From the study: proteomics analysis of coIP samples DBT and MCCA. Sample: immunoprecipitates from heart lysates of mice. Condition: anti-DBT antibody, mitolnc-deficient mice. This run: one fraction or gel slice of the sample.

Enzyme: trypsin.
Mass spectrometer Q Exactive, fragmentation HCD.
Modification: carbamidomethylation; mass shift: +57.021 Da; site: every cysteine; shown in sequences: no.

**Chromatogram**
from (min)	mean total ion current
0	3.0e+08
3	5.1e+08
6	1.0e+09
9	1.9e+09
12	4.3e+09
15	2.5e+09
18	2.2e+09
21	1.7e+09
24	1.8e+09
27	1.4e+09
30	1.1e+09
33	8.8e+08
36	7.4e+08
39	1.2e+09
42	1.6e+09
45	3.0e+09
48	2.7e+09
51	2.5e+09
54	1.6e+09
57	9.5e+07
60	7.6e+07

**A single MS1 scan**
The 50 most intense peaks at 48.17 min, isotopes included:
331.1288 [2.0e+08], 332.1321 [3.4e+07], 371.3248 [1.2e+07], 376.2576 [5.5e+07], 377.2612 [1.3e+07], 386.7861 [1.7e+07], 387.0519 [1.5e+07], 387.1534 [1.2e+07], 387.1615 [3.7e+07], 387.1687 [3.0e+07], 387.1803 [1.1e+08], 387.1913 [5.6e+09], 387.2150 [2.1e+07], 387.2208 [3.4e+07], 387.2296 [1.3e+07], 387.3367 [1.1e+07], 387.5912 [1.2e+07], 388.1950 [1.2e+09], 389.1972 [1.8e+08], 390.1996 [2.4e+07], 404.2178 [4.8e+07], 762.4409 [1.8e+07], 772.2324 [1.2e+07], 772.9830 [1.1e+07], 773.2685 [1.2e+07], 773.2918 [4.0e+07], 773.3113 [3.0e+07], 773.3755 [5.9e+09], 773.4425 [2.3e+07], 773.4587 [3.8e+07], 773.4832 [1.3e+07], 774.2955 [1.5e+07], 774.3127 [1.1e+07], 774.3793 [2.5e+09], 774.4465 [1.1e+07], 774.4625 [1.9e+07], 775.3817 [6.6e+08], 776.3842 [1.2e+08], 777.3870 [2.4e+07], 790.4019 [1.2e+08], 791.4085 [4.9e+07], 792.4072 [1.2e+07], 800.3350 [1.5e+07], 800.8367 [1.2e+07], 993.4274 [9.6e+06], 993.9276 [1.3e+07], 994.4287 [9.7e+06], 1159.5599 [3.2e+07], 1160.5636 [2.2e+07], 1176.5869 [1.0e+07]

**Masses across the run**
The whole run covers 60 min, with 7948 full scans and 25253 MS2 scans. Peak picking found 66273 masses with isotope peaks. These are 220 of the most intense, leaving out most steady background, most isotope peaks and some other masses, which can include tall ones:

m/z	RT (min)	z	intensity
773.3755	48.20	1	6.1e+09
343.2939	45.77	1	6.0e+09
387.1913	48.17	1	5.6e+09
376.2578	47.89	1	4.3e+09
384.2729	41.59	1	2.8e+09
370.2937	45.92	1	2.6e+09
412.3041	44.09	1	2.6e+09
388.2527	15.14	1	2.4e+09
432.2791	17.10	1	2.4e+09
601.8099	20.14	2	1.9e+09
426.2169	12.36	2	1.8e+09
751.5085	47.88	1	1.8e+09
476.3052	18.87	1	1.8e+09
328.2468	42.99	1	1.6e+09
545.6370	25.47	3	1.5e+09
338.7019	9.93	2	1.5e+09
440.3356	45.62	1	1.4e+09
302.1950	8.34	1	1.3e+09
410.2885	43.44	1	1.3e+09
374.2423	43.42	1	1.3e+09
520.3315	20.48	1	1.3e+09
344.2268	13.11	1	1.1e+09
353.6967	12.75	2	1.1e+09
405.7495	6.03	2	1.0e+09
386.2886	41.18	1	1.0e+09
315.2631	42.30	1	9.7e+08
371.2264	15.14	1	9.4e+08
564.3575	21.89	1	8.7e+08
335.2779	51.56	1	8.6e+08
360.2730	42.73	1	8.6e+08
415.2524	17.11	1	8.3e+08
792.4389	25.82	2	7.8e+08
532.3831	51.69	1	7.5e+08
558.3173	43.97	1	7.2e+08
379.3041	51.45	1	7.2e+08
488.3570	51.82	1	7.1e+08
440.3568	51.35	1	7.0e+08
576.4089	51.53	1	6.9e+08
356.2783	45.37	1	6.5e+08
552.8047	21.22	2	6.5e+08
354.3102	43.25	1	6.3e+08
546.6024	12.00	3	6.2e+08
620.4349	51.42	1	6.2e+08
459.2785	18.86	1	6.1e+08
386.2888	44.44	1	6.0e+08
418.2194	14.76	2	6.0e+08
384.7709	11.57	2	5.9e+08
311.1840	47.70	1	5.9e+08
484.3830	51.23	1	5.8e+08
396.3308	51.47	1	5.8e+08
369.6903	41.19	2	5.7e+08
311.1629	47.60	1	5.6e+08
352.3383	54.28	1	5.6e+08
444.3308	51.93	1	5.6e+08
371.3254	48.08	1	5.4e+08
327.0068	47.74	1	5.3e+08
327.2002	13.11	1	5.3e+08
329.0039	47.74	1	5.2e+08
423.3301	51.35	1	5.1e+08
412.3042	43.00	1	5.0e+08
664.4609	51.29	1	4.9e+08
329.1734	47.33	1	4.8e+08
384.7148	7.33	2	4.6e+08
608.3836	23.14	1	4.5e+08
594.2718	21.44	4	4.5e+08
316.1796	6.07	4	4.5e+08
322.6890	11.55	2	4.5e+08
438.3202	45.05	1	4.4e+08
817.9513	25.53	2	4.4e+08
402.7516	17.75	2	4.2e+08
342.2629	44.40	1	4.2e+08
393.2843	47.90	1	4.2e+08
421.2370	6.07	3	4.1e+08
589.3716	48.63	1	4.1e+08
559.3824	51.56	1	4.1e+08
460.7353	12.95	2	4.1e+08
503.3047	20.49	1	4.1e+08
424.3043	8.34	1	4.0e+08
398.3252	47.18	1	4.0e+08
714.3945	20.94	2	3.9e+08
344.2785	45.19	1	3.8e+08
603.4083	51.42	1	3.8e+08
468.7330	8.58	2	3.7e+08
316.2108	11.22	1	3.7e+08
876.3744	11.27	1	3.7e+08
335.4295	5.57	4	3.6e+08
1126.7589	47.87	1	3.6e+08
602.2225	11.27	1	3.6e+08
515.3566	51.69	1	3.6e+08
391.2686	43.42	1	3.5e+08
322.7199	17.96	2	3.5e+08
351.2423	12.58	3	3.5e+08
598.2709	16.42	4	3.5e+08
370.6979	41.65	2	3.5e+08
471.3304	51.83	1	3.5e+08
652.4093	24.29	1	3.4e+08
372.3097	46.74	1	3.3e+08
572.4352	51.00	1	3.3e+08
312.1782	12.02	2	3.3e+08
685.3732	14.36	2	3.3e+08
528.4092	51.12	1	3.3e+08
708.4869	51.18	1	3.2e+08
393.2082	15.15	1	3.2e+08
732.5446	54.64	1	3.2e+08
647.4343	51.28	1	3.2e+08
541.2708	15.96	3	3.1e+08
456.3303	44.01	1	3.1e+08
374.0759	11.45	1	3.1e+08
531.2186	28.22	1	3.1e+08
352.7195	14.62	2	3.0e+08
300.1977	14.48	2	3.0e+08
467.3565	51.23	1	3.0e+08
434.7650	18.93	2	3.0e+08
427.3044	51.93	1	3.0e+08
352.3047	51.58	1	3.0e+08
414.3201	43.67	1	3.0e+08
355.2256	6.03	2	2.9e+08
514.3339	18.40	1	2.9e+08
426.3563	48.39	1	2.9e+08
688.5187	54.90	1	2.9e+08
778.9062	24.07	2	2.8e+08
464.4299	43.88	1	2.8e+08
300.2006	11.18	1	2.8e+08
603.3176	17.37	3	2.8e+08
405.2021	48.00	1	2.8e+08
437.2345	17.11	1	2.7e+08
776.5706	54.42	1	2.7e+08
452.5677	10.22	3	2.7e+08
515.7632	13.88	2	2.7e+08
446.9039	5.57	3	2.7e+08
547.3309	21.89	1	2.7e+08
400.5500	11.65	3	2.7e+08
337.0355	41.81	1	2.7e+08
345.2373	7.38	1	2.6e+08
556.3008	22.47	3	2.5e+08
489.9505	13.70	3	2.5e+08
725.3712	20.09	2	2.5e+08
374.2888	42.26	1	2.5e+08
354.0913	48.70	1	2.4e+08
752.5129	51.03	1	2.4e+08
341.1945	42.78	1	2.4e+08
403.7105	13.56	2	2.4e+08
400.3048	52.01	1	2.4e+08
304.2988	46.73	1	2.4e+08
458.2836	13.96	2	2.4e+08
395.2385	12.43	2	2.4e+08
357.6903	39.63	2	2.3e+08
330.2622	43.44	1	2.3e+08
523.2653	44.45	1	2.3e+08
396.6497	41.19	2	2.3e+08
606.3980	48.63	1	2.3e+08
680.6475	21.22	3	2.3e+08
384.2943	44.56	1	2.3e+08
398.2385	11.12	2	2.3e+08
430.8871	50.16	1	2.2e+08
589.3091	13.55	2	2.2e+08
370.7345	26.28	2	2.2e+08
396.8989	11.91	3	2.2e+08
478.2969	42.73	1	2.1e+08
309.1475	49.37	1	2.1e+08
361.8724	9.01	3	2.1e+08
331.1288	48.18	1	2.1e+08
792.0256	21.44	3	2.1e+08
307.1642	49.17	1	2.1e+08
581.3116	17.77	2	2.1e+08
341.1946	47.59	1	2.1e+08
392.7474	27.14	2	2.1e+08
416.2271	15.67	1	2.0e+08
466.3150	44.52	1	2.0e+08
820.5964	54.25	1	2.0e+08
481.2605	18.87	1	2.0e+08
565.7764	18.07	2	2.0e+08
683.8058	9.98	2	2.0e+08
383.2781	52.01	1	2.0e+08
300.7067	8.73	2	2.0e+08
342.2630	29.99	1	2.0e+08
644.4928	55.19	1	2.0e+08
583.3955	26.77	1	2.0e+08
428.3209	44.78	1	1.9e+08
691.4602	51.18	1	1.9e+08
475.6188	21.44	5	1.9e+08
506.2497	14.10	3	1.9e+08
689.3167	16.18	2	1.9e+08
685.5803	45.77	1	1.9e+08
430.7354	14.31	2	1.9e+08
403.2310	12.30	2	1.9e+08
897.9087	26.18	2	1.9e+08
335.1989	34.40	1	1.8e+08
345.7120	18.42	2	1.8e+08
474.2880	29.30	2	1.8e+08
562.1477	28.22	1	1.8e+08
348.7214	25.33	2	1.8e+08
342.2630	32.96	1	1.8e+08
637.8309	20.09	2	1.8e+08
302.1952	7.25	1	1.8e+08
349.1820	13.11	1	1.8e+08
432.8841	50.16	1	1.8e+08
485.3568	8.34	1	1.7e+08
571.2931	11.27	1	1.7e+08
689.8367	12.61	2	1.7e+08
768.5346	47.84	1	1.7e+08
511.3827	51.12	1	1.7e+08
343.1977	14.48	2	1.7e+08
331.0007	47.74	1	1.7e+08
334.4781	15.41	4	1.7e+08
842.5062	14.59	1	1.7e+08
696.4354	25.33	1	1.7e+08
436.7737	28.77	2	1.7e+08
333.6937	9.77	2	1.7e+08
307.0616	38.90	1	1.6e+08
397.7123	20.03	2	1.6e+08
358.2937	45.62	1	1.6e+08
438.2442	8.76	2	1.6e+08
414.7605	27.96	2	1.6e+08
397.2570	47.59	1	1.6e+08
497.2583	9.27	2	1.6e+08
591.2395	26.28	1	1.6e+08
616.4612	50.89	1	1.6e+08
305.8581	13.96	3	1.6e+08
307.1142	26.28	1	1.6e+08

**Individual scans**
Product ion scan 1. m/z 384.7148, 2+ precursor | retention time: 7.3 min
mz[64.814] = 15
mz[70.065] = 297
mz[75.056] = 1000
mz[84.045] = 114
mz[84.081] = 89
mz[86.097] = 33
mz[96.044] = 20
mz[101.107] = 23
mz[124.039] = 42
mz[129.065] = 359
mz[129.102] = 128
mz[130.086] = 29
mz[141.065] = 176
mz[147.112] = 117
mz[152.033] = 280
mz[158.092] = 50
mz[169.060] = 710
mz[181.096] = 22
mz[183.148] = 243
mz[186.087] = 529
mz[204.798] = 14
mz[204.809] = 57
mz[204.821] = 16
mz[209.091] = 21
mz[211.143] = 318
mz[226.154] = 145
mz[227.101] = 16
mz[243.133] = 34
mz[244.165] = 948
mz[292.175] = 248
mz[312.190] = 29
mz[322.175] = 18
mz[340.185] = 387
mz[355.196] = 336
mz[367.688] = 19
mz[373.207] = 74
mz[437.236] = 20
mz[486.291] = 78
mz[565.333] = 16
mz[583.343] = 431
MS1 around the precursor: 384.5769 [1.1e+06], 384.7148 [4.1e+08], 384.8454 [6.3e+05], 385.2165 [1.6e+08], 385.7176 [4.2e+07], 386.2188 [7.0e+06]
Rank 1: GQPLEPK
Confidence: 0.99
Also possible: n/a
Annotation: 70.065 is imm(P) | 84.045 is imm(E-H2O) | 84.081 is imm(K-NH3) | 86.097 is imm(L/I) | 101.107 is imm(K) | 129.102 is y1-H2O | 130.086 is y1-NH3 | 147.112 is y1 | 158.092 is a2 | 169.060 is b2-NH3 | 183.148 is int(PL-CO) | 186.087 is b2 | 209.091 is int(EP-H2O) | 211.143 is int(PL) | 226.154 is y2-H2O | 227.101 is int(EP) | 243.133 is int(LE) | 244.165 is y2 | 292.175 is y5++ | 322.175 is int(PLE-H2O) | 340.185 is int(PLE) | 355.196 is y3-H2O | 373.207 is y3 | 437.236 is int(PLEP) | 486.291 is y4 | 565.333 is y5-H2O | 583.343 is y5

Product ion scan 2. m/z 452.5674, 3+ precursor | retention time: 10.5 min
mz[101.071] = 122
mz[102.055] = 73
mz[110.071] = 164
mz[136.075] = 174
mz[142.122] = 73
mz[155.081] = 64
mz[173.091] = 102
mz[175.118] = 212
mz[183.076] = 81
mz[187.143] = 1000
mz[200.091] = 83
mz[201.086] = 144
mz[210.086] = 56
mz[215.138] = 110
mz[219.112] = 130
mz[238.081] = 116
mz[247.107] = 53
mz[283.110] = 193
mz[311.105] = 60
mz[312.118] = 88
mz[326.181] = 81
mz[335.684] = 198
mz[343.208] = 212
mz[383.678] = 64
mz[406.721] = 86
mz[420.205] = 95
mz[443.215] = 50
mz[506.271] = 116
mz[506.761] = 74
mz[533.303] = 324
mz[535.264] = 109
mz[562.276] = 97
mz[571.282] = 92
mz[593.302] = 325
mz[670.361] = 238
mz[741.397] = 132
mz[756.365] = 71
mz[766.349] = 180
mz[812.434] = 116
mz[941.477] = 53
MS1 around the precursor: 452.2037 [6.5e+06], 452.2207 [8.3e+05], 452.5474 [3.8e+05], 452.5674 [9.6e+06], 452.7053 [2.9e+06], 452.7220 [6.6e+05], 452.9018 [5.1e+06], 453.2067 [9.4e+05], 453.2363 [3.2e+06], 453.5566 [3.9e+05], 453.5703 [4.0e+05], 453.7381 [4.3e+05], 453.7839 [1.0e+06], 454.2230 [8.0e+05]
Rank 1: TIEAEAAHGTVTR
Confidence: 0.99
Also possible: n/a
From: Isocitrate dehydrogenase [NADP], mitochondrial (Idh2, P54071)
Annotation: 102.055 is imm(E) | 110.071 is imm(H) | 173.091 is int(EA-CO) | 175.118 is y1 | 183.076 is int(EA-H2O) | 187.143 is a2 | 201.086 is int(EA) | 215.138 is b2 | 335.684 is y6++ | 406.721 is y8++ | 443.215 is int(IEAE) | 506.761 is y10++ | 533.303 is y5 | 562.276 is y11-H2O++ | 571.282 is y11++ | 670.361 is y6 | 741.397 is y7 | 812.434 is y8 | 941.477 is y9

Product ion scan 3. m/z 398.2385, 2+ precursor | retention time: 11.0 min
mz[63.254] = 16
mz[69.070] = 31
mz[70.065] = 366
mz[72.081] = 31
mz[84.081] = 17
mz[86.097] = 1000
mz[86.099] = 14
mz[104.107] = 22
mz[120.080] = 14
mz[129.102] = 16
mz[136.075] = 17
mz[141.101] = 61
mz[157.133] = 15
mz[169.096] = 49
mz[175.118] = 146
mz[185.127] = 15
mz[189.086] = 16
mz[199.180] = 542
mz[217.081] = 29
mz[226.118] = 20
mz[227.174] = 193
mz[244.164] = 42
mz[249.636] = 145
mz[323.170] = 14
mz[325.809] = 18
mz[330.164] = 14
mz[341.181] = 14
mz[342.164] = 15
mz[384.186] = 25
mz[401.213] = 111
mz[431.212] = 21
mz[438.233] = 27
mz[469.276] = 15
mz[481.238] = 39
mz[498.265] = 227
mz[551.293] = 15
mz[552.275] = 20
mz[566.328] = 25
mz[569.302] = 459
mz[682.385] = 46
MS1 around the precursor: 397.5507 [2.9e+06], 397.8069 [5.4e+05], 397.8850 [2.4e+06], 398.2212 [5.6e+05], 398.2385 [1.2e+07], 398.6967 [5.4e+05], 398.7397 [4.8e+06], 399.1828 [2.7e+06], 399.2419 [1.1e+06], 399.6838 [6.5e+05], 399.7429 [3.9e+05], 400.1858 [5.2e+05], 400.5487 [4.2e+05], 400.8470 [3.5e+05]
Rank 1: IIAPPER
Confidence: 0.99
Also possible: n/a
From: Actin, aortic smooth muscle (Acta2, P62737) (or a close relative)
Annotation: 70.065 is imm(P) | 86.097 is imm(L/I) | 141.101 is int(AP-CO) | 157.133 is int(IA-CO) | 169.096 is int(AP) | 175.118 is y1 | 185.127 is int(IA) | 199.180 is a2 | 227.174 is b2 | 249.636 is y4++ | 384.186 is y3-NH3 | 401.213 is y3 | 481.238 is y4-NH3 | 498.265 is y4 | 551.293 is y5-H2O | 552.275 is y5-NH3 | 569.302 is y5 | 682.385 is y6
Probable co-eluting peptide: SEITPPPPQPK/3 at m/z 397.55, with 217.081 is b2 | 244.164 is y2 | 330.164 is b3 | 431.212 is b4 | 469.276 is y4 | 566.328 is y5

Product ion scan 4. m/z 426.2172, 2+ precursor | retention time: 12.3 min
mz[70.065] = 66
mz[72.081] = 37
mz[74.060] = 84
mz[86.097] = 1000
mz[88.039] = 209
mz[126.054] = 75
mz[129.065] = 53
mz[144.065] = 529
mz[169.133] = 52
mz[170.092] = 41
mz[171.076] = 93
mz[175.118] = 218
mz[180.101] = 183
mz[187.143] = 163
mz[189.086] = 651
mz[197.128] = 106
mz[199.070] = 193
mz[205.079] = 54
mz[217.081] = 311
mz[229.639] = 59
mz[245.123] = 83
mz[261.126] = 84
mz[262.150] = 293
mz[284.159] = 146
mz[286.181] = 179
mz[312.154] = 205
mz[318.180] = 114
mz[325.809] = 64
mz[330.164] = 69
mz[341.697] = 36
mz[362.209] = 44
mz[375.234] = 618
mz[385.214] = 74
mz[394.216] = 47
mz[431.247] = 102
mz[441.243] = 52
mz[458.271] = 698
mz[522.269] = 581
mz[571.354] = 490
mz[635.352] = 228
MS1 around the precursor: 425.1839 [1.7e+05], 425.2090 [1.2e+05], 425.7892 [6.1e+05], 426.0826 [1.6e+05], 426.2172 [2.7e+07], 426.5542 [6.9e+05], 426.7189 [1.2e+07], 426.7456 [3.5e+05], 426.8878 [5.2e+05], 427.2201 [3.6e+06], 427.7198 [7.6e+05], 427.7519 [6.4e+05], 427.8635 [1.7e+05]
Rank 1: DTLM(ox)ISR
Confidence: 0.98
Also possible: n/a
Annotation: 74.060 is imm(T) | 86.097 is imm(L/I) | 88.039 is a1 | 175.118 is y1 | 189.086 is a2 | 199.070 is b2-H2O | 217.081 is b2 | 245.123 is y2-NH3 | 261.126 is int(LM(ox)) | 262.150 is y2 | 286.181 is y5-CH4SO++ | 312.154 is b3-H2O | 318.180 is y5++ | 330.164 is b3 | 375.234 is y3 | 394.216 is precursor-CH4SO++ | 458.271 is y4-CH4SO | 522.269 is y4 | 571.354 is y5-CH4SO | 635.352 is y5

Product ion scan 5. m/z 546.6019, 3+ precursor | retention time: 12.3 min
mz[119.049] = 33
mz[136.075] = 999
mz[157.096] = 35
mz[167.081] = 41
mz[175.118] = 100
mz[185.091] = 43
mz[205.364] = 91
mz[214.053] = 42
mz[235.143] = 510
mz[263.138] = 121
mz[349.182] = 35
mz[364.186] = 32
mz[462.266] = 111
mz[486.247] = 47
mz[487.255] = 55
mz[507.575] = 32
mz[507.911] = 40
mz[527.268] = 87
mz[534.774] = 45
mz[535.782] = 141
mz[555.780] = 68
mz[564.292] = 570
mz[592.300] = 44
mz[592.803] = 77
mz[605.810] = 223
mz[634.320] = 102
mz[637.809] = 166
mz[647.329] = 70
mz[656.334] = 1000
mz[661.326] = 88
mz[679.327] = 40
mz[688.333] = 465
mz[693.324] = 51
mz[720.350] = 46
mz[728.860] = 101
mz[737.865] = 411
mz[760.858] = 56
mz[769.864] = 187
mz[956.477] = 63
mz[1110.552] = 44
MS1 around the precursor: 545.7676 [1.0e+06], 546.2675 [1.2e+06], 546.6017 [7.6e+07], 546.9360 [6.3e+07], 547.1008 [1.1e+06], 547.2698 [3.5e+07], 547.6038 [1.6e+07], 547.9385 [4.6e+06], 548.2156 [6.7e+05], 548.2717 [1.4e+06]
Rank 1: VYTM(ox)GPPREELSSR
Confidence: 0.99
Also possible: n/a
Annotation: 136.075 is imm(Y) | 175.118 is y1 | 235.143 is a2 | 263.138 is b2 | 349.182 is y3 | 364.186 is b3 | 462.266 is y4 | 487.255 is y8++ | 527.268 is y9-NH3++ | 535.782 is y9++ | 555.780 is y10-NH3++ | 564.292 is y10++ | 605.810 is y11-CH4SO++ | 637.809 is y11++ | 656.334 is y12-CH4SO++ | 679.327 is y12-H2O++ | 688.333 is y12++ | 720.350 is y6 | 737.865 is y13-CH4SO++ | 760.858 is y13-H2O++ | 769.864 is y13++ | 956.477 is y8-NH3 | 1110.552 is y10-NH3

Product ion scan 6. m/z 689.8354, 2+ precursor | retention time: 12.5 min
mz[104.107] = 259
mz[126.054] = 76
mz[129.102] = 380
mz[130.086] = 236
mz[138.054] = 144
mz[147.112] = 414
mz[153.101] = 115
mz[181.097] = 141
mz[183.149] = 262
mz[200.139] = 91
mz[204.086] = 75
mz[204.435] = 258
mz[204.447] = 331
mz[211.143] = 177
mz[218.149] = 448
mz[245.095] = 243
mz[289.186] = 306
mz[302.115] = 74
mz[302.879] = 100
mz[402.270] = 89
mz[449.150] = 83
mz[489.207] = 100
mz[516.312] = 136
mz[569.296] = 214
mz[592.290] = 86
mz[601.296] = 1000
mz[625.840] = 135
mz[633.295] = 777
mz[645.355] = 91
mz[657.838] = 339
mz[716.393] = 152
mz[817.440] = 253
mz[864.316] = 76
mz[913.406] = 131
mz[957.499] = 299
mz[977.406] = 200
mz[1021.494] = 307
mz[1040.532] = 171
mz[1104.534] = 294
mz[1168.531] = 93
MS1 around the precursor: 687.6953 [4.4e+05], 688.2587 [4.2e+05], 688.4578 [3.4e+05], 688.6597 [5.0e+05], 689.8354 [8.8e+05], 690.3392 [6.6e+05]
Rank 1: LPM(ox)GM(ox)TAENLAAK
Confidence: 0.99
Also possible: n/a
From: 3-ketoacyl-CoA thiolase, mitochondrial (Acaa2, Q8BWT1)
Annotation: 129.102 is y1-H2O | 130.086 is y1-NH3 | 147.112 is y1 | 183.149 is a2 | 200.139 is y2-H2O | 211.143 is b2 | 218.149 is y2 | 245.095 is int(PM(ox)) | 289.186 is y3 | 302.115 is int(PM(ox)G) | 402.270 is y4 | 449.150 is int(PM(ox)GM(ox)) | 516.312 is y5 | 601.296 is y12-CH4SO++ | 633.295 is y12++ | 645.355 is y6 | 657.838 is precursor-CH4SO++ | 716.393 is y7 | 817.440 is y8 | 913.406 is b9-CH4SO | 957.499 is y10-CH4SO | 977.406 is b9 | 1021.494 is y10 | 1104.534 is y11-CH4SO | 1168.531 is y11

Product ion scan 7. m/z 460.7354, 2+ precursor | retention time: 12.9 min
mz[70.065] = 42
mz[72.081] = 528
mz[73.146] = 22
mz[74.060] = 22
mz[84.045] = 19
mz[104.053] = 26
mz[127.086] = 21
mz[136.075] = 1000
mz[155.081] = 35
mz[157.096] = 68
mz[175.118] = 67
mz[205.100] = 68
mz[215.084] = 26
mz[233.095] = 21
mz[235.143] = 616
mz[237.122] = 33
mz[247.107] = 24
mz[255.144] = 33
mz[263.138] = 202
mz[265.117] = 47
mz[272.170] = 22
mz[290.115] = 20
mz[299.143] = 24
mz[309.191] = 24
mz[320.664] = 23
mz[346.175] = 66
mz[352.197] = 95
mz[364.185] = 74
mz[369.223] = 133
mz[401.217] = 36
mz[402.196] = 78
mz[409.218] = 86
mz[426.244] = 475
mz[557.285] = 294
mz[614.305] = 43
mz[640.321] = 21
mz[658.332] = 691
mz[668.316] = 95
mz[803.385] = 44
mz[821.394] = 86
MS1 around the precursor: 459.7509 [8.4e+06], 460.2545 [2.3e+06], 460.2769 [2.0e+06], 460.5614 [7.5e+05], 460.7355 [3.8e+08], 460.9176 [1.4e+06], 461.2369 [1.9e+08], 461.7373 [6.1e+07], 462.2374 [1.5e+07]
Against scan 5, the neutral mass is about 717.33 Da lighter. Shared peaks include scan 5's b2, b3 and y1.
Rank 1: VYTMGPPR
Confidence: 0.99
Also possible: n/a
Annotation: 70.065 is imm(P) | 72.081 is imm(V) | 74.060 is imm(T) | 104.053 is imm(M) | 127.086 is int(GP-CO) | 136.075 is imm(Y) | 155.081 is int(GP) | 175.118 is y1 | 205.100 is int(TM-CO) | 215.084 is int(TM-H2O) | 233.095 is int(TM) | 235.143 is a2 | 237.122 is int(YT-CO) | 247.107 is int(YT-H2O) | 255.144 is y2-NH3 | 263.138 is b2 | 265.117 is int(YT) | 272.170 is y2 | 290.115 is int(TMG) | 320.664 is y6-H2O++ | 346.175 is b3-H2O | 352.197 is y3-NH3 | 364.185 is b3 | 369.223 is y3 | 402.196 is y7-H2O++ | 409.218 is y4-NH3 | 426.244 is y4 | 557.285 is y5 | 640.321 is y6-H2O | 658.332 is y6 | 803.385 is y7-H2O | 821.394 is y7

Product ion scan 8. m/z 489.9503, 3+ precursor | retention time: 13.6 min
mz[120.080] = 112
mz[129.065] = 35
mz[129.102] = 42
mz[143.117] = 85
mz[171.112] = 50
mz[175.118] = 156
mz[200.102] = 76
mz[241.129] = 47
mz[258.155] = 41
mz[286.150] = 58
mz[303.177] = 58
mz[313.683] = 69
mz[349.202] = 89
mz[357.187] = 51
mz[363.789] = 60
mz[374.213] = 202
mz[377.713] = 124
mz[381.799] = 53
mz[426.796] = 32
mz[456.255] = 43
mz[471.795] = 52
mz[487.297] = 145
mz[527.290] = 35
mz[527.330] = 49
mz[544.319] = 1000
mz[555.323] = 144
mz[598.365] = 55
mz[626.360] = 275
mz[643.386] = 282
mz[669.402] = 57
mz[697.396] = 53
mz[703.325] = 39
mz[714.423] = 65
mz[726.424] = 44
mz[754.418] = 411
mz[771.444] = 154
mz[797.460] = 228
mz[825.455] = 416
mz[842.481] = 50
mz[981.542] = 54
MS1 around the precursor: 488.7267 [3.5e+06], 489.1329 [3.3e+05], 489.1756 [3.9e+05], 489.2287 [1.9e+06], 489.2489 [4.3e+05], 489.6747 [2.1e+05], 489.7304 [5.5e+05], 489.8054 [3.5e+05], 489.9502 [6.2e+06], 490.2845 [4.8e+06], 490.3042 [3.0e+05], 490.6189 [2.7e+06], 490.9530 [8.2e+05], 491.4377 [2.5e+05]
Rank 1: TRPTVAAGAVGLAQR
Confidence: 0.99
Also possible: n/a
From: Medium-chain specific acyl-CoA dehydrogenase, mitochondrial (Acadm, P45952)
Annotation: 129.065 is int(AG) | 143.117 is int(VA-CO) | 171.112 is int(VA) | 175.118 is y1 | 200.102 is int(AQ) | 241.129 is b2-NH3 | 258.155 is b2 | 286.150 is y2-NH3 | 303.177 is y2 | 313.683 is b6++ | 349.202 is b7++ | 357.187 is y3-NH3 | 374.213 is y3 | 377.713 is b8++ | 456.255 is b4 | 487.297 is y4 | 527.290 is y5-NH3 | 527.330 is a5 | 544.319 is y5 | 555.323 is b5 | 598.365 is a6 | 626.360 is b6 | 643.386 is y6 | 669.402 is a7 | 697.396 is b7 | 714.423 is y7 | 726.424 is a8 | 754.418 is b8 | 771.444 is y8 | 797.460 is a9 | 825.455 is b9 | 842.481 is y9 | 981.542 is b11

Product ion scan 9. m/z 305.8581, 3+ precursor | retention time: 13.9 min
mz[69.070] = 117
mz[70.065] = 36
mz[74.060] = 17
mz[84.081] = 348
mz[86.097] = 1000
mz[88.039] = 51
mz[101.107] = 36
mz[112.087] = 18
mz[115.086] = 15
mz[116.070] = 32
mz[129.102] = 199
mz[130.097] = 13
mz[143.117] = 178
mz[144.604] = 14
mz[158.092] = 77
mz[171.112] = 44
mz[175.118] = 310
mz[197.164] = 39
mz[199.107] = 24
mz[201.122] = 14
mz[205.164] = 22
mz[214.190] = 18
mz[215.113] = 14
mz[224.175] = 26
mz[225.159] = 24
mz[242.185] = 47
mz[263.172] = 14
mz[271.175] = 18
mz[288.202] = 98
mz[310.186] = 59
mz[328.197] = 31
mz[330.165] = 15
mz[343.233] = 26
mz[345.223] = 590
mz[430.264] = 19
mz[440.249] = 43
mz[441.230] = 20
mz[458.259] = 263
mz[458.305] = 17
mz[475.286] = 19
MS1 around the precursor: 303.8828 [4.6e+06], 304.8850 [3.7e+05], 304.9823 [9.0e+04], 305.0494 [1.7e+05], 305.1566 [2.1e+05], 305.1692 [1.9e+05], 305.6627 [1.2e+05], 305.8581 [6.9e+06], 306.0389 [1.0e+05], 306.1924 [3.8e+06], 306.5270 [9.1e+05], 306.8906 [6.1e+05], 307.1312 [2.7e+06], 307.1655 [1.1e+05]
Rank 1: KLTDIGIR
Confidence: 0.99
Also possible: n/a
From: a variant or close relative of Long-chain specific acyl-CoA dehydrogenase, mitochondrial (Acadl, P51174)
Annotation: 74.060 is imm(T) | 84.081 is imm(K-NH3) | 86.097 is imm(L/I) | 88.039 is imm(D) | 101.107 is a1 | 112.087 is imm(R-NH3) | 143.117 is int(IG-CO) | 144.604 is y2++ | 158.092 is y1-NH3 | 171.112 is int(IG) | 175.118 is y1 | 214.190 is a2 | 224.175 is b2-H2O | 225.159 is b2-NH3 | 242.185 is b2 | 271.175 is y2-NH3 | 288.202 is y2 | 328.197 is y3-NH3 | 330.165 is int(LTD) | 343.233 is b3 | 345.223 is y3 | 430.264 is a4 | 440.249 is b4-H2O | 441.230 is b4-NH3 | 458.259 is b4 | 458.305 is y4

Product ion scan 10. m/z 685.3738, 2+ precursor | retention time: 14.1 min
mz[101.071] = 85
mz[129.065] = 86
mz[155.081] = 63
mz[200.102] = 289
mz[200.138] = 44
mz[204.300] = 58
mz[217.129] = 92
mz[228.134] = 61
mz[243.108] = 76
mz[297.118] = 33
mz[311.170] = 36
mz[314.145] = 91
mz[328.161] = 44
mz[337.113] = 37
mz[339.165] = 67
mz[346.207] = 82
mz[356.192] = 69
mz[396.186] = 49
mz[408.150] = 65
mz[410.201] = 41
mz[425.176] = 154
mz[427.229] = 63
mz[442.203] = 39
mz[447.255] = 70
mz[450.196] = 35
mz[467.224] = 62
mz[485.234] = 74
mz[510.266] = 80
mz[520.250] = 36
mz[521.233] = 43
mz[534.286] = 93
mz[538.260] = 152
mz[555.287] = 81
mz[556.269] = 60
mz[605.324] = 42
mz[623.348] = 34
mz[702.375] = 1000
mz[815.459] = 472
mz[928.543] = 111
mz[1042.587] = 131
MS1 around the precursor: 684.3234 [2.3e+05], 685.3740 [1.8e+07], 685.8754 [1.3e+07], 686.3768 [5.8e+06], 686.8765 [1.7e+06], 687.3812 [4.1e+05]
Rank 1: GAAQNIIPASTGAAK
Confidence: 0.99
Also possible: n/a
From: Glyceraldehyde-3-phosphate dehydrogenase (Gapdh, P16858)
Annotation: 101.071 is a2 | 129.065 is b2 | 200.102 is b3 | 200.138 is y2-H2O | 228.134 is int(NI) | 243.108 is int(QN) | 314.145 is int(AQN) | 328.161 is b4 | 346.207 is y4 | 356.192 is int(QNI) | 425.176 is b5-NH3 | 427.229 is int(AQNI) | 442.203 is b5 | 447.255 is y5 | 485.234 is int(PASTGA) | 534.286 is y6 | 538.260 is b6-NH3 | 555.287 is b6 | 605.324 is y7 | 702.375 is y8 | 815.459 is y9 | 928.543 is y10 | 1042.587 is y11

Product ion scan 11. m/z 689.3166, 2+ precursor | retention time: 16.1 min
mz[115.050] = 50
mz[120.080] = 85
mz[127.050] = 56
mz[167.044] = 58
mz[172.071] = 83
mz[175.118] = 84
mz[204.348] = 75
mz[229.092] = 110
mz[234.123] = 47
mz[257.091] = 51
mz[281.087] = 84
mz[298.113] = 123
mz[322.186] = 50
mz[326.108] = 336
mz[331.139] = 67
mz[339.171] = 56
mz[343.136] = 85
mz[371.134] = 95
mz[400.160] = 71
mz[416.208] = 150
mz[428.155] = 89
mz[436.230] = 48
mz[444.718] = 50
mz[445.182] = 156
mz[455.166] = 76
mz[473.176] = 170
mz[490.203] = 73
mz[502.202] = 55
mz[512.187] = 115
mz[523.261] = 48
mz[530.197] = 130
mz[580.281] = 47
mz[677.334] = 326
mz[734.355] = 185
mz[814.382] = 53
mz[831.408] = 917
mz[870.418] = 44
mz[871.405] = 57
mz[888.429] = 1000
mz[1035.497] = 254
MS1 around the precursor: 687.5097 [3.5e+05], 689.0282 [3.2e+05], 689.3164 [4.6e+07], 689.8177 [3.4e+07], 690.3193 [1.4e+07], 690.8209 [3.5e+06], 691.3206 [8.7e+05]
Rank 1: GGGGNFGPGPGSNFR
Confidence: 0.99
Also possible: n/a
From: Heterogeneous nuclear ribonucleoproteins A2/B1 (Hnrnpa2b1, O88569)
Annotation: 115.050 is b2 | 120.080 is imm(F) | 172.071 is b3 | 175.118 is y1 | 229.092 is b4 | 322.186 is y2 | 326.108 is b5-NH3 | 343.136 is b5 | 416.208 is y8++ | 436.230 is y3 | 444.718 is y9++ | 473.176 is b6-NH3 | 490.203 is b6 | 523.261 is y4 | 530.197 is b7-NH3 | 580.281 is y5 | 677.334 is y6 | 734.355 is y7 | 814.382 is y8-NH3 | 831.408 is y8 | 870.418 is y9-H2O | 871.405 is y9-NH3 | 888.429 is y9 | 1035.497 is y10

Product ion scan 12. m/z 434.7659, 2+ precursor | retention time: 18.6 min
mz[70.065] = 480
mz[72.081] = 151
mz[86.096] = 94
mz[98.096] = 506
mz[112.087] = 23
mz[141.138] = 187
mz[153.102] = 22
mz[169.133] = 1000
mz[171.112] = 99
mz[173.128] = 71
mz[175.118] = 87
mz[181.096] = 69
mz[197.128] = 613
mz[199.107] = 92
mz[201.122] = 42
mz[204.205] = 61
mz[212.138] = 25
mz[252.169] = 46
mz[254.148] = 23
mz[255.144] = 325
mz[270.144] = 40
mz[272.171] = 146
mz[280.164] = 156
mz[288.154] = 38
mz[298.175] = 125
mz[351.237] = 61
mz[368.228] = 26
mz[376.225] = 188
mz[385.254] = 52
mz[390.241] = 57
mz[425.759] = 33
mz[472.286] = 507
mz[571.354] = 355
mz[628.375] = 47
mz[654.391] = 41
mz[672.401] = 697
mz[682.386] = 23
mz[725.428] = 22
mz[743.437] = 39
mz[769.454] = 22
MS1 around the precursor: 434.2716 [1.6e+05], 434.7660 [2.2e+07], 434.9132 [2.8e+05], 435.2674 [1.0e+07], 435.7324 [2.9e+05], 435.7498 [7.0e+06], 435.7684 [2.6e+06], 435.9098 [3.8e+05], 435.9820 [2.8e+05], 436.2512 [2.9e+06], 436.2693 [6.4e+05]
Rank 1: (+26)-VATVSLPR
Confidence: 0.85
Also possible: another sequence or form, 0.15
From: Trypsin (P00761, Sus scrofa), a common contaminant
Annotation: 70.065 is imm(P) | 72.081 is imm(V) | 86.096 is imm(L/I) | 98.096 is a1 | 112.087 is imm(R-NH3) | 169.133 is a2 | 173.128 is int(TV-CO) | 175.118 is y1 | 197.128 is b2 | 201.122 is int(TV) | 255.144 is y2-NH3 | 270.144 is int(TVS-H2O) | 272.171 is y2 | 280.164 is b3-H2O | 288.154 is int(TVS) | 298.175 is b3 | 368.228 is y3-NH3 | 385.254 is y3 | 425.759 is precursor-H2O++ | 472.286 is y4 | 571.354 is y5 | 654.391 is y6-H2O | 672.401 is y6 | 725.428 is y7-H2O | 743.437 is y7

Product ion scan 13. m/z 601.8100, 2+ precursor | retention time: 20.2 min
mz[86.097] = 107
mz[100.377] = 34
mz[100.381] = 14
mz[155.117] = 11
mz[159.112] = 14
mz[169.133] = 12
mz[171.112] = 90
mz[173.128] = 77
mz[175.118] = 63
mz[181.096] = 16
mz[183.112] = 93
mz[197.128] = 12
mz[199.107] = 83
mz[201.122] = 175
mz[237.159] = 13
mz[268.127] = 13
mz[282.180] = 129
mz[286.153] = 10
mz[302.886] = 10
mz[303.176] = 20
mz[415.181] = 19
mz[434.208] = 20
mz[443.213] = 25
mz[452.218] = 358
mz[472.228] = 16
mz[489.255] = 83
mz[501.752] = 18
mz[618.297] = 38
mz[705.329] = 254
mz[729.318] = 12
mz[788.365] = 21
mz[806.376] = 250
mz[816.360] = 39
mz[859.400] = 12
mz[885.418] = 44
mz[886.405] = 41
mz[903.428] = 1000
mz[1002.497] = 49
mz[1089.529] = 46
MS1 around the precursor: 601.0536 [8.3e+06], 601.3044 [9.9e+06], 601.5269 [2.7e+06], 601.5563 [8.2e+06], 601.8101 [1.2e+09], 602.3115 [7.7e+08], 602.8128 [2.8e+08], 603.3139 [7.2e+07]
Rank 1: LSVPTSEWQR
Confidence: 0.99
Also possible: n/a
Annotation: 86.097 is imm(L/I) | 169.133 is int(VP-CO) | 171.112 is int(PT-CO) | 173.128 is a2 | 175.118 is y1 | 181.096 is int(PT-H2O) | 183.112 is b2-H2O | 197.128 is int(VP) | 199.107 is int(PT) | 201.122 is b2 | 282.180 is b3-H2O | 286.153 is y2-NH3 | 303.176 is y2 | 415.181 is int(PTSE) | 443.213 is y7-H2O++ | 452.218 is y7++ | 472.228 is y3-NH3 | 489.255 is y3 | 501.752 is y8++ | 618.297 is y4 | 705.329 is y5 | 729.318 is int(PTSEWQ) | 788.365 is y6-H2O | 806.376 is y6 | 885.418 is y7-H2O | 886.405 is y7-NH3 | 903.428 is y7 | 1002.497 is y8 | 1089.529 is y9

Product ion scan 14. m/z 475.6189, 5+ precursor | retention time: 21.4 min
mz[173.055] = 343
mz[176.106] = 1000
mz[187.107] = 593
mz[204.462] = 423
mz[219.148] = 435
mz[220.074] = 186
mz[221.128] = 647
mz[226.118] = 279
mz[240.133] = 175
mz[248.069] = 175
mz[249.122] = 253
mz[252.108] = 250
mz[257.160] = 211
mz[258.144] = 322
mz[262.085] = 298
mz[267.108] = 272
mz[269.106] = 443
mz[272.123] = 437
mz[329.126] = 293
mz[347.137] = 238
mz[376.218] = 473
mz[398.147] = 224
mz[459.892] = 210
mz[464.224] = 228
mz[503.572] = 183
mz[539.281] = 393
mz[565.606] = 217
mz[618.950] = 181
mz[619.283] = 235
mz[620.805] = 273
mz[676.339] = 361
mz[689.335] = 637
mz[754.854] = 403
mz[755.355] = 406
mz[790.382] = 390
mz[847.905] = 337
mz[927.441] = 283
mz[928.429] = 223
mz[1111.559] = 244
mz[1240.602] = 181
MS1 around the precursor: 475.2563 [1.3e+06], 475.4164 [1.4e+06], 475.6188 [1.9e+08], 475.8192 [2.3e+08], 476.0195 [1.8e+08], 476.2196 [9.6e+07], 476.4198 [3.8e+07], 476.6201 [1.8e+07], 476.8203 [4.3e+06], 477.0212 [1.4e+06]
Rank 1: GDVFTCSVMHEALHNHYTQK
Confidence: 0.99
Also possible: n/a
Annotation: 173.055 is b2 | 187.107 is int(SV) | 220.074 is int(CS-CO) | 221.128 is int(FT-CO) | 226.118 is y5+++ | 248.069 is int(CS) | 249.122 is int(FT) | 252.108 is int(HN) | 257.160 is y2-H2O | 258.144 is y2-NH3 | 262.085 is int(TC) | 267.108 is int(HE) | 269.106 is int(MH) | 272.123 is b3 | 329.126 is int(CSV-H2O) | 347.137 is int(CSV) | 376.218 is y3 | 398.147 is int(MHE) | 459.892 is y11+++ | 464.224 is y7++ | 503.572 is y12+++ | 539.281 is y4 | 565.606 is y14+++ | 618.950 is y15+++ | 619.283 is y15+++ M+1 | 620.805 is y10++ | 676.339 is y5 | 689.335 is y11++ | 754.854 is y12++ | 755.355 is y12++ M+1 | 790.382 is y6 | 847.905 is y14++ | 927.441 is y7 | 1111.559 is y9 | 1240.602 is y10

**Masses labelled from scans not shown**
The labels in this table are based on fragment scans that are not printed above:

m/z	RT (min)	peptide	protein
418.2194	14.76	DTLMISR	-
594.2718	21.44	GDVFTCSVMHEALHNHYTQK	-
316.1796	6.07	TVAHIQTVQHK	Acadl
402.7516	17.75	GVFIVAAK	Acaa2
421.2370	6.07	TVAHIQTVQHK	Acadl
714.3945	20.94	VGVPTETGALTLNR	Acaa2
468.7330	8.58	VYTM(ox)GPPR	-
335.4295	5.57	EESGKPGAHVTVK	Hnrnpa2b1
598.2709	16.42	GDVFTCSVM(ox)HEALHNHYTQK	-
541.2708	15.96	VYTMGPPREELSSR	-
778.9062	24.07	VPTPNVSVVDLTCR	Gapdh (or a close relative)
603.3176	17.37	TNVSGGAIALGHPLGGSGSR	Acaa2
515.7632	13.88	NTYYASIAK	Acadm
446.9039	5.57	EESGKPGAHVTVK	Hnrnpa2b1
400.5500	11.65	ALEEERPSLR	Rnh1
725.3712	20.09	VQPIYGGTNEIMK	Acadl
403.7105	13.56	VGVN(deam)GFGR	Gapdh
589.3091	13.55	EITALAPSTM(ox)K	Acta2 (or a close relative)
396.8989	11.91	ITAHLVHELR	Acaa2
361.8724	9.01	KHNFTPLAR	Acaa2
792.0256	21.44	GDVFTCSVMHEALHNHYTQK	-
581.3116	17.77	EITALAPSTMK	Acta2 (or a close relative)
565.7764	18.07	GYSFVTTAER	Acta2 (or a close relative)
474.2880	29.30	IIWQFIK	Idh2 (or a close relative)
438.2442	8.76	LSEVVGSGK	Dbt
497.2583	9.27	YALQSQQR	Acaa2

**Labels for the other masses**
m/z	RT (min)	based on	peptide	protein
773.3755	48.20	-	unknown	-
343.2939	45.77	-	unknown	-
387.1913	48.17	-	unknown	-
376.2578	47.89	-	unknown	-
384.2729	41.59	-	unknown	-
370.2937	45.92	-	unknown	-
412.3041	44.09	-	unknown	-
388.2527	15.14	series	likely a PEG-type polymer or detergent, one of a series 44.026 Da apart in neutral mass	-
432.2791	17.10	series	likely a PEG-type polymer or detergent, one of a series 44.026 Da apart in neutral mass	-
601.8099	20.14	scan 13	LSVPTSEWQR	-
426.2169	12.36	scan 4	DTLM(ox)ISR	-
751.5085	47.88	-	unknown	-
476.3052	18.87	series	likely a PEG-type polymer or detergent, one of a series 44.026 Da apart in neutral mass	-
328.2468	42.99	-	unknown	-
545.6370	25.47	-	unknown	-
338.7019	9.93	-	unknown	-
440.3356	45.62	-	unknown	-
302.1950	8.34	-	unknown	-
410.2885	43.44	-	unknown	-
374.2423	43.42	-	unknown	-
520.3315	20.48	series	likely a PEG-type polymer or detergent, one of a series 44.026 Da apart in neutral mass	-
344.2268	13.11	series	likely a PEG-type polymer or detergent, one of a series 44.026 Da apart in neutral mass	-
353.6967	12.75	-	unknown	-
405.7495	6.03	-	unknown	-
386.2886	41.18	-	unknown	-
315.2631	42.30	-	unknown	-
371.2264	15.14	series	likely a PEG-type polymer or detergent, one of a series 44.026 Da apart in neutral mass	-
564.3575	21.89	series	likely a PEG-type polymer or detergent, one of a series 44.026 Da apart in neutral mass	-
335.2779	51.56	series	likely a PEG-type polymer or detergent, one of a series 44.026 Da apart in neutral mass	-
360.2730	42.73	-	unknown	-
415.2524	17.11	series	likely a PEG-type polymer or detergent, one of a series 44.026 Da apart in neutral mass	-
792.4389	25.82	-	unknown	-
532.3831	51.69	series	likely a PEG-type polymer or detergent, one of a series 44.026 Da apart in neutral mass	-
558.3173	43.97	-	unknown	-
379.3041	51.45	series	likely a PEG-type polymer or detergent, one of a series 44.026 Da apart in neutral mass	-
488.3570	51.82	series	likely a PEG-type polymer or detergent, one of a series 44.026 Da apart in neutral mass	-
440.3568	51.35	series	likely a PEG-type polymer or detergent, one of a series 44.026 Da apart in neutral mass	-
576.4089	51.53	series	likely a PEG-type polymer or detergent, one of a series 44.026 Da apart in neutral mass	-
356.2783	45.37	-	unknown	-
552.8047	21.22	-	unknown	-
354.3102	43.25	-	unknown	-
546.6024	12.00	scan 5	VYTM(ox)GPPREELSSR	-
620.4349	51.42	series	likely a PEG-type polymer or detergent, one of a series 44.026 Da apart in neutral mass	-
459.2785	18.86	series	likely a PEG-type polymer or detergent, one of a series 44.026 Da apart in neutral mass	-
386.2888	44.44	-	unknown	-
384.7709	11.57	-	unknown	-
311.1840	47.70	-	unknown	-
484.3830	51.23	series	likely a PEG-type polymer or detergent, one of a series 44.026 Da apart in neutral mass	-
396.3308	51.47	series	likely a PEG-type polymer or detergent, one of a series 44.026 Da apart in neutral mass	-
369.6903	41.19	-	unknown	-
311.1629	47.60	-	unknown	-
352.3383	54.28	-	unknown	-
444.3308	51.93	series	likely a PEG-type polymer or detergent, one of a series 44.026 Da apart in neutral mass	-
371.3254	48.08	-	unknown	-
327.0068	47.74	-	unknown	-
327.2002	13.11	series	likely a PEG-type polymer or detergent, one of a series 44.026 Da apart in neutral mass	-
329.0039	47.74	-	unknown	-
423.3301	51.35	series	likely a PEG-type polymer or detergent, one of a series 44.026 Da apart in neutral mass	-
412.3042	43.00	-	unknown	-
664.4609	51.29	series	likely a PEG-type polymer or detergent, one of a series 44.026 Da apart in neutral mass	-
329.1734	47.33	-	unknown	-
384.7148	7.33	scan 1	GQPLEPK	-
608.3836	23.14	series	likely a PEG-type polymer or detergent, one of a series 44.026 Da apart in neutral mass	-
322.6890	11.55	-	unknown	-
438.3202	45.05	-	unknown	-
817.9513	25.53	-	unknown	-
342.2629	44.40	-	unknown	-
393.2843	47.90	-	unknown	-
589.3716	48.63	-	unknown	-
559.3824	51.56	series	likely a PEG-type polymer or detergent, one of a series 44.026 Da apart in neutral mass	-
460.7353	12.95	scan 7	VYTMGPPR	-
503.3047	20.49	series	likely a PEG-type polymer or detergent, one of a series 44.026 Da apart in neutral mass	-
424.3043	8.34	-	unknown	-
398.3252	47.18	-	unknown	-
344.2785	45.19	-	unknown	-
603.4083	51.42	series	likely a PEG-type polymer or detergent, one of a series 44.026 Da apart in neutral mass	-
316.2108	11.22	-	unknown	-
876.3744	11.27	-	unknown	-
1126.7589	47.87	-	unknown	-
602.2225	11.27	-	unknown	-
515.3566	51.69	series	likely a PEG-type polymer or detergent, one of a series 44.026 Da apart in neutral mass	-
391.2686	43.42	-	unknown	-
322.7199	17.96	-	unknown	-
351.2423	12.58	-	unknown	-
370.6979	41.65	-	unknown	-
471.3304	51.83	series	likely a PEG-type polymer or detergent, one of a series 44.026 Da apart in neutral mass	-
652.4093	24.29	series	likely a PEG-type polymer or detergent, one of a series 44.026 Da apart in neutral mass	-
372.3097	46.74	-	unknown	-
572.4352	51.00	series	likely a PEG-type polymer or detergent, one of a series 44.026 Da apart in neutral mass	-
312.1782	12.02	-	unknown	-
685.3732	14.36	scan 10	GAAQNIIPASTGAAK	Gapdh
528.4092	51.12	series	likely a PEG-type polymer or detergent, one of a series 44.026 Da apart in neutral mass	-
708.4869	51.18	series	likely a PEG-type polymer or detergent, one of a series 44.026 Da apart in neutral mass	-
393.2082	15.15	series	likely a PEG-type polymer or detergent, one of a series 44.026 Da apart in neutral mass	-
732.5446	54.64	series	likely a PEG-type polymer or detergent, one of a series 44.026 Da apart in neutral mass	-
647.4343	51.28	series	likely a PEG-type polymer or detergent, one of a series 44.026 Da apart in neutral mass	-
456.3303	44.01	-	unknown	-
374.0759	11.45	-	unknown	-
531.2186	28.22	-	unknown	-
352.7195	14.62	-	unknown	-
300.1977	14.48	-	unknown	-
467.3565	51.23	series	likely a PEG-type polymer or detergent, one of a series 44.026 Da apart in neutral mass	-
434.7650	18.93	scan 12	(+26)-VATVSLPR	Trypsin (P00761) of Sus scrofa, a contaminant
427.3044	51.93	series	likely a PEG-type polymer or detergent, one of a series 44.026 Da apart in neutral mass	-
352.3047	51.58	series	likely a PEG-type polymer or detergent, one of a series 44.026 Da apart in neutral mass	-
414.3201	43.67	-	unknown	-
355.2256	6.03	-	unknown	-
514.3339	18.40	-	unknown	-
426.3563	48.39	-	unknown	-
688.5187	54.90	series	likely a PEG-type polymer or detergent, one of a series 44.026 Da apart in neutral mass	-
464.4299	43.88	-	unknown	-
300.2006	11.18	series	likely a PEG-type polymer or detergent, one of a series 44.026 Da apart in neutral mass	-
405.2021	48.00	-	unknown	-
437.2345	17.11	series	likely a PEG-type polymer or detergent, one of a series 44.026 Da apart in neutral mass	-
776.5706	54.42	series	likely a PEG-type polymer or detergent, one of a series 44.026 Da apart in neutral mass	-
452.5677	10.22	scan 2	TIEAEAAHGTVTR	Idh2
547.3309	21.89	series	likely a PEG-type polymer or detergent, one of a series 44.026 Da apart in neutral mass	-
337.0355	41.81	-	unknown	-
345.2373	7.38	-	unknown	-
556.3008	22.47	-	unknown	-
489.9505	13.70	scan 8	TRPTVAAGAVGLAQR	Acadm
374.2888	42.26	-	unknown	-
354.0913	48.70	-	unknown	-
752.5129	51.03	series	likely a PEG-type polymer or detergent, one of a series 44.026 Da apart in neutral mass	-
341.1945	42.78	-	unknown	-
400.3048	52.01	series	likely a PEG-type polymer or detergent, one of a series 44.026 Da apart in neutral mass	-
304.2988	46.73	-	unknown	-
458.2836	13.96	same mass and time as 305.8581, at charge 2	KLTDIGIR	a variant or close relative of Acadl
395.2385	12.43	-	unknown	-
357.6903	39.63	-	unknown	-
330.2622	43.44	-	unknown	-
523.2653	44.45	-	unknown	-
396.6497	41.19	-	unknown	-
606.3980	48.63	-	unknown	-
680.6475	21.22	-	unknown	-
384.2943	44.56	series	likely a PEG-type polymer or detergent, one of a series 44.026 Da apart in neutral mass	-
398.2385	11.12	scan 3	IIAPPER	Acta2 (or a close relative)
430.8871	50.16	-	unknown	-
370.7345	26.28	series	likely a PEG-type polymer or detergent, one of a series 44.026 Da apart in neutral mass	-
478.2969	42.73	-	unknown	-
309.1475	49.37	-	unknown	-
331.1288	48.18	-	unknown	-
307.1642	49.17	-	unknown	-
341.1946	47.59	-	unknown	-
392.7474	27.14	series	likely a PEG-type polymer or detergent, one of a series 44.026 Da apart in neutral mass	-
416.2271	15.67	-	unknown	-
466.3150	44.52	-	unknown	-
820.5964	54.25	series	likely a PEG-type polymer or detergent, one of a series 44.026 Da apart in neutral mass	-
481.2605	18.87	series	likely a PEG-type polymer or detergent, one of a series 44.026 Da apart in neutral mass	-
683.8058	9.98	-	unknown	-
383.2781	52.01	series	likely a PEG-type polymer or detergent, one of a series 44.026 Da apart in neutral mass	-
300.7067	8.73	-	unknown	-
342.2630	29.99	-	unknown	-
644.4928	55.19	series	likely a PEG-type polymer or detergent, one of a series 44.026 Da apart in neutral mass	-
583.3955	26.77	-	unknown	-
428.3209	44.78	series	likely a PEG-type polymer or detergent, one of a series 44.026 Da apart in neutral mass	-
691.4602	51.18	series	likely a PEG-type polymer or detergent, one of a series 44.026 Da apart in neutral mass	-
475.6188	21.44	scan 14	GDVFTCSVMHEALHNHYTQK	-
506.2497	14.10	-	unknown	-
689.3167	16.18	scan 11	GGGGNFGPGPGSNFR	Hnrnpa2b1
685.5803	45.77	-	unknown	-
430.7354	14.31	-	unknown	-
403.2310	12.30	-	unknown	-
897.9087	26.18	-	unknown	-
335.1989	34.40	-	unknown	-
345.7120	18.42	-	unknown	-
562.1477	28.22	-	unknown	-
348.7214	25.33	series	likely a PEG-type polymer or detergent, one of a series 44.026 Da apart in neutral mass	-
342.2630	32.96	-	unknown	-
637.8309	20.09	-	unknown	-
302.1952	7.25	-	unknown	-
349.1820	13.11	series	likely a PEG-type polymer or detergent, one of a series 44.026 Da apart in neutral mass	-
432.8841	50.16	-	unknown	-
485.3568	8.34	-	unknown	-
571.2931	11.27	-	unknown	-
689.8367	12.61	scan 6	LPM(ox)GM(ox)TAENLAAK	Acaa2
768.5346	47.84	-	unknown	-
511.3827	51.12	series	likely a PEG-type polymer or detergent, one of a series 44.026 Da apart in neutral mass	-
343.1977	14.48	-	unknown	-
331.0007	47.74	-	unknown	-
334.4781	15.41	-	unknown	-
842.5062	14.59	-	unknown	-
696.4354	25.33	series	likely a PEG-type polymer or detergent, one of a series 44.026 Da apart in neutral mass	-
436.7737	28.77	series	likely a PEG-type polymer or detergent, one of a series 44.026 Da apart in neutral mass	-
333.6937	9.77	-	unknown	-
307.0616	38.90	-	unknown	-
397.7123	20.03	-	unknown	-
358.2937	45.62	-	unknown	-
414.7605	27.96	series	likely a PEG-type polymer or detergent, one of a series 44.026 Da apart in neutral mass	-
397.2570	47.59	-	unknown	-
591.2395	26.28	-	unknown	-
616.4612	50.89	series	likely a PEG-type polymer or detergent, one of a series 44.026 Da apart in neutral mass	-
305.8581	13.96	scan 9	KLTDIGIR	a variant or close relative of Acadl
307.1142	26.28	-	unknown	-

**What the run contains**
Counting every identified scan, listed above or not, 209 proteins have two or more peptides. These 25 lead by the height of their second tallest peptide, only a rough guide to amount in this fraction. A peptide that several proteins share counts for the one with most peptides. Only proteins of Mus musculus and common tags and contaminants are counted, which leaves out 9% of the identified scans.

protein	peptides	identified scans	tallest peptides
3-ketoacyl-CoA thiolase, mitochondrial (Acaa2, Q8BWT1)	37	146	4.2e+08 3.9e+08 2.8e+08
Glyceraldehyde-3-phosphate dehydrogenase (Gapdh, P16858)	32	205	4.5e+08 3.3e+08 2.8e+08
Long-chain specific acyl-CoA dehydrogenase, mitochondrial (Acadl, P51174)	28	171	4.5e+08 2.5e+08 1.6e+08
Medium-chain specific acyl-CoA dehydrogenase, mitochondrial (Acadm, P45952)	24	150	2.7e+08 2.5e+08 1.3e+08
Actin, aortic smooth muscle (Acta2, P62737) (or a close relative)	19	234	2.6e+08 2.4e+08 2.3e+08
Heterogeneous nuclear ribonucleoproteins A2/B1 (Hnrnpa2b1, O88569)	31	116	3.6e+08 1.9e+08 1.1e+08
Isocitrate dehydrogenase [NADP], mitochondrial (Idh2, P54071)	27	143	2.7e+08 1.8e+08 1.4e+08
2-oxoisovalerate dehydrogenase subunit alpha, mitochondrial (Bckdha, P50136)	28	88	1.8e+08 1.5e+08 1.2e+08
Lipoamide acyltransferase component of branched-chain alpha-keto acid dehydrogenase complex, mitochondrial (Dbt, P53395)	28	146	1.6e+08 1.4e+08 1.1e+08
Heterogeneous nuclear ribonucleoprotein D0 (Hnrnpd, Q60668)	13	40	1.3e+08 1.3e+08 7.9e+07
Isocitrate dehydrogenase [NAD] subunit, mitochondrial (Idh3b, Q91VA7)	20	61	1.1e+08 1.1e+08 9.5e+07
Ribonuclease inhibitor (Rnh1, Q91VI7)	14	198	2.7e+08 1.0e+08 6.7e+07
Albumin (ALB, P02769, Bos taurus), a common contaminant	33	102	9.3e+07 8.3e+07 8.3e+07
Cytochrome b-c1 complex subunit 2, mitochondrial (Uqcrc2, Q9DB77)	19	50	8.3e+07 7.8e+07 6.8e+07
Acetyl-CoA acetyltransferase, mitochondrial (Acat1, Q8QZT1)	28	85	1.0e+08 7.7e+07 7.3e+07
Trifunctional enzyme subunit beta, mitochondrial (Hadhb, Q99JY0)	21	53	1.3e+08 7.7e+07 7.5e+07
Heterogeneous nuclear ribonucleoproteins C1/C2 (Hnrnpc, Q9Z204)	14	34	9.7e+07 6.3e+07 4.4e+07
Elongation factor Tu, mitochondrial (Tufm, Q8BFR5)	16	50	1.0e+08 6.1e+07 5.2e+07
Trypsin (P00761, Sus scrofa), a common contaminant	5	56	5.0e+09 5.4e+07 1.1e+07
ADP/ATP translocase 1 (Slc25a4, P48962)	18	31	5.7e+07 4.9e+07 4.9e+07
2-oxoisovalerate dehydrogenase subunit beta, mitochondrial (Bckdhb, Q6P3A8)	10	45	7.8e+07 4.6e+07 2.5e+07
Succinate--CoA ligase [ADP-forming] subunit beta, mitochondrial (Sucla2, Q9Z2I9)	17	26	4.9e+07 4.6e+07 3.8e+07
Heterogeneous nuclear ribonucleoprotein A3 (Hnrnpa3, Q8BG05)	14	47	1.1e+08 3.2e+07 2.8e+07
Heterogeneous nuclear ribonucleoprotein A/B (Hnrnpab, Q99020)	12	31	9.5e+07 2.8e+07 1.7e+07
Isocitrate dehydrogenase [NAD] subunit gamma 1, mitochondrial (Idh3g, P70404)	11	18	3.2e+07 2.4e+07 2.3e+07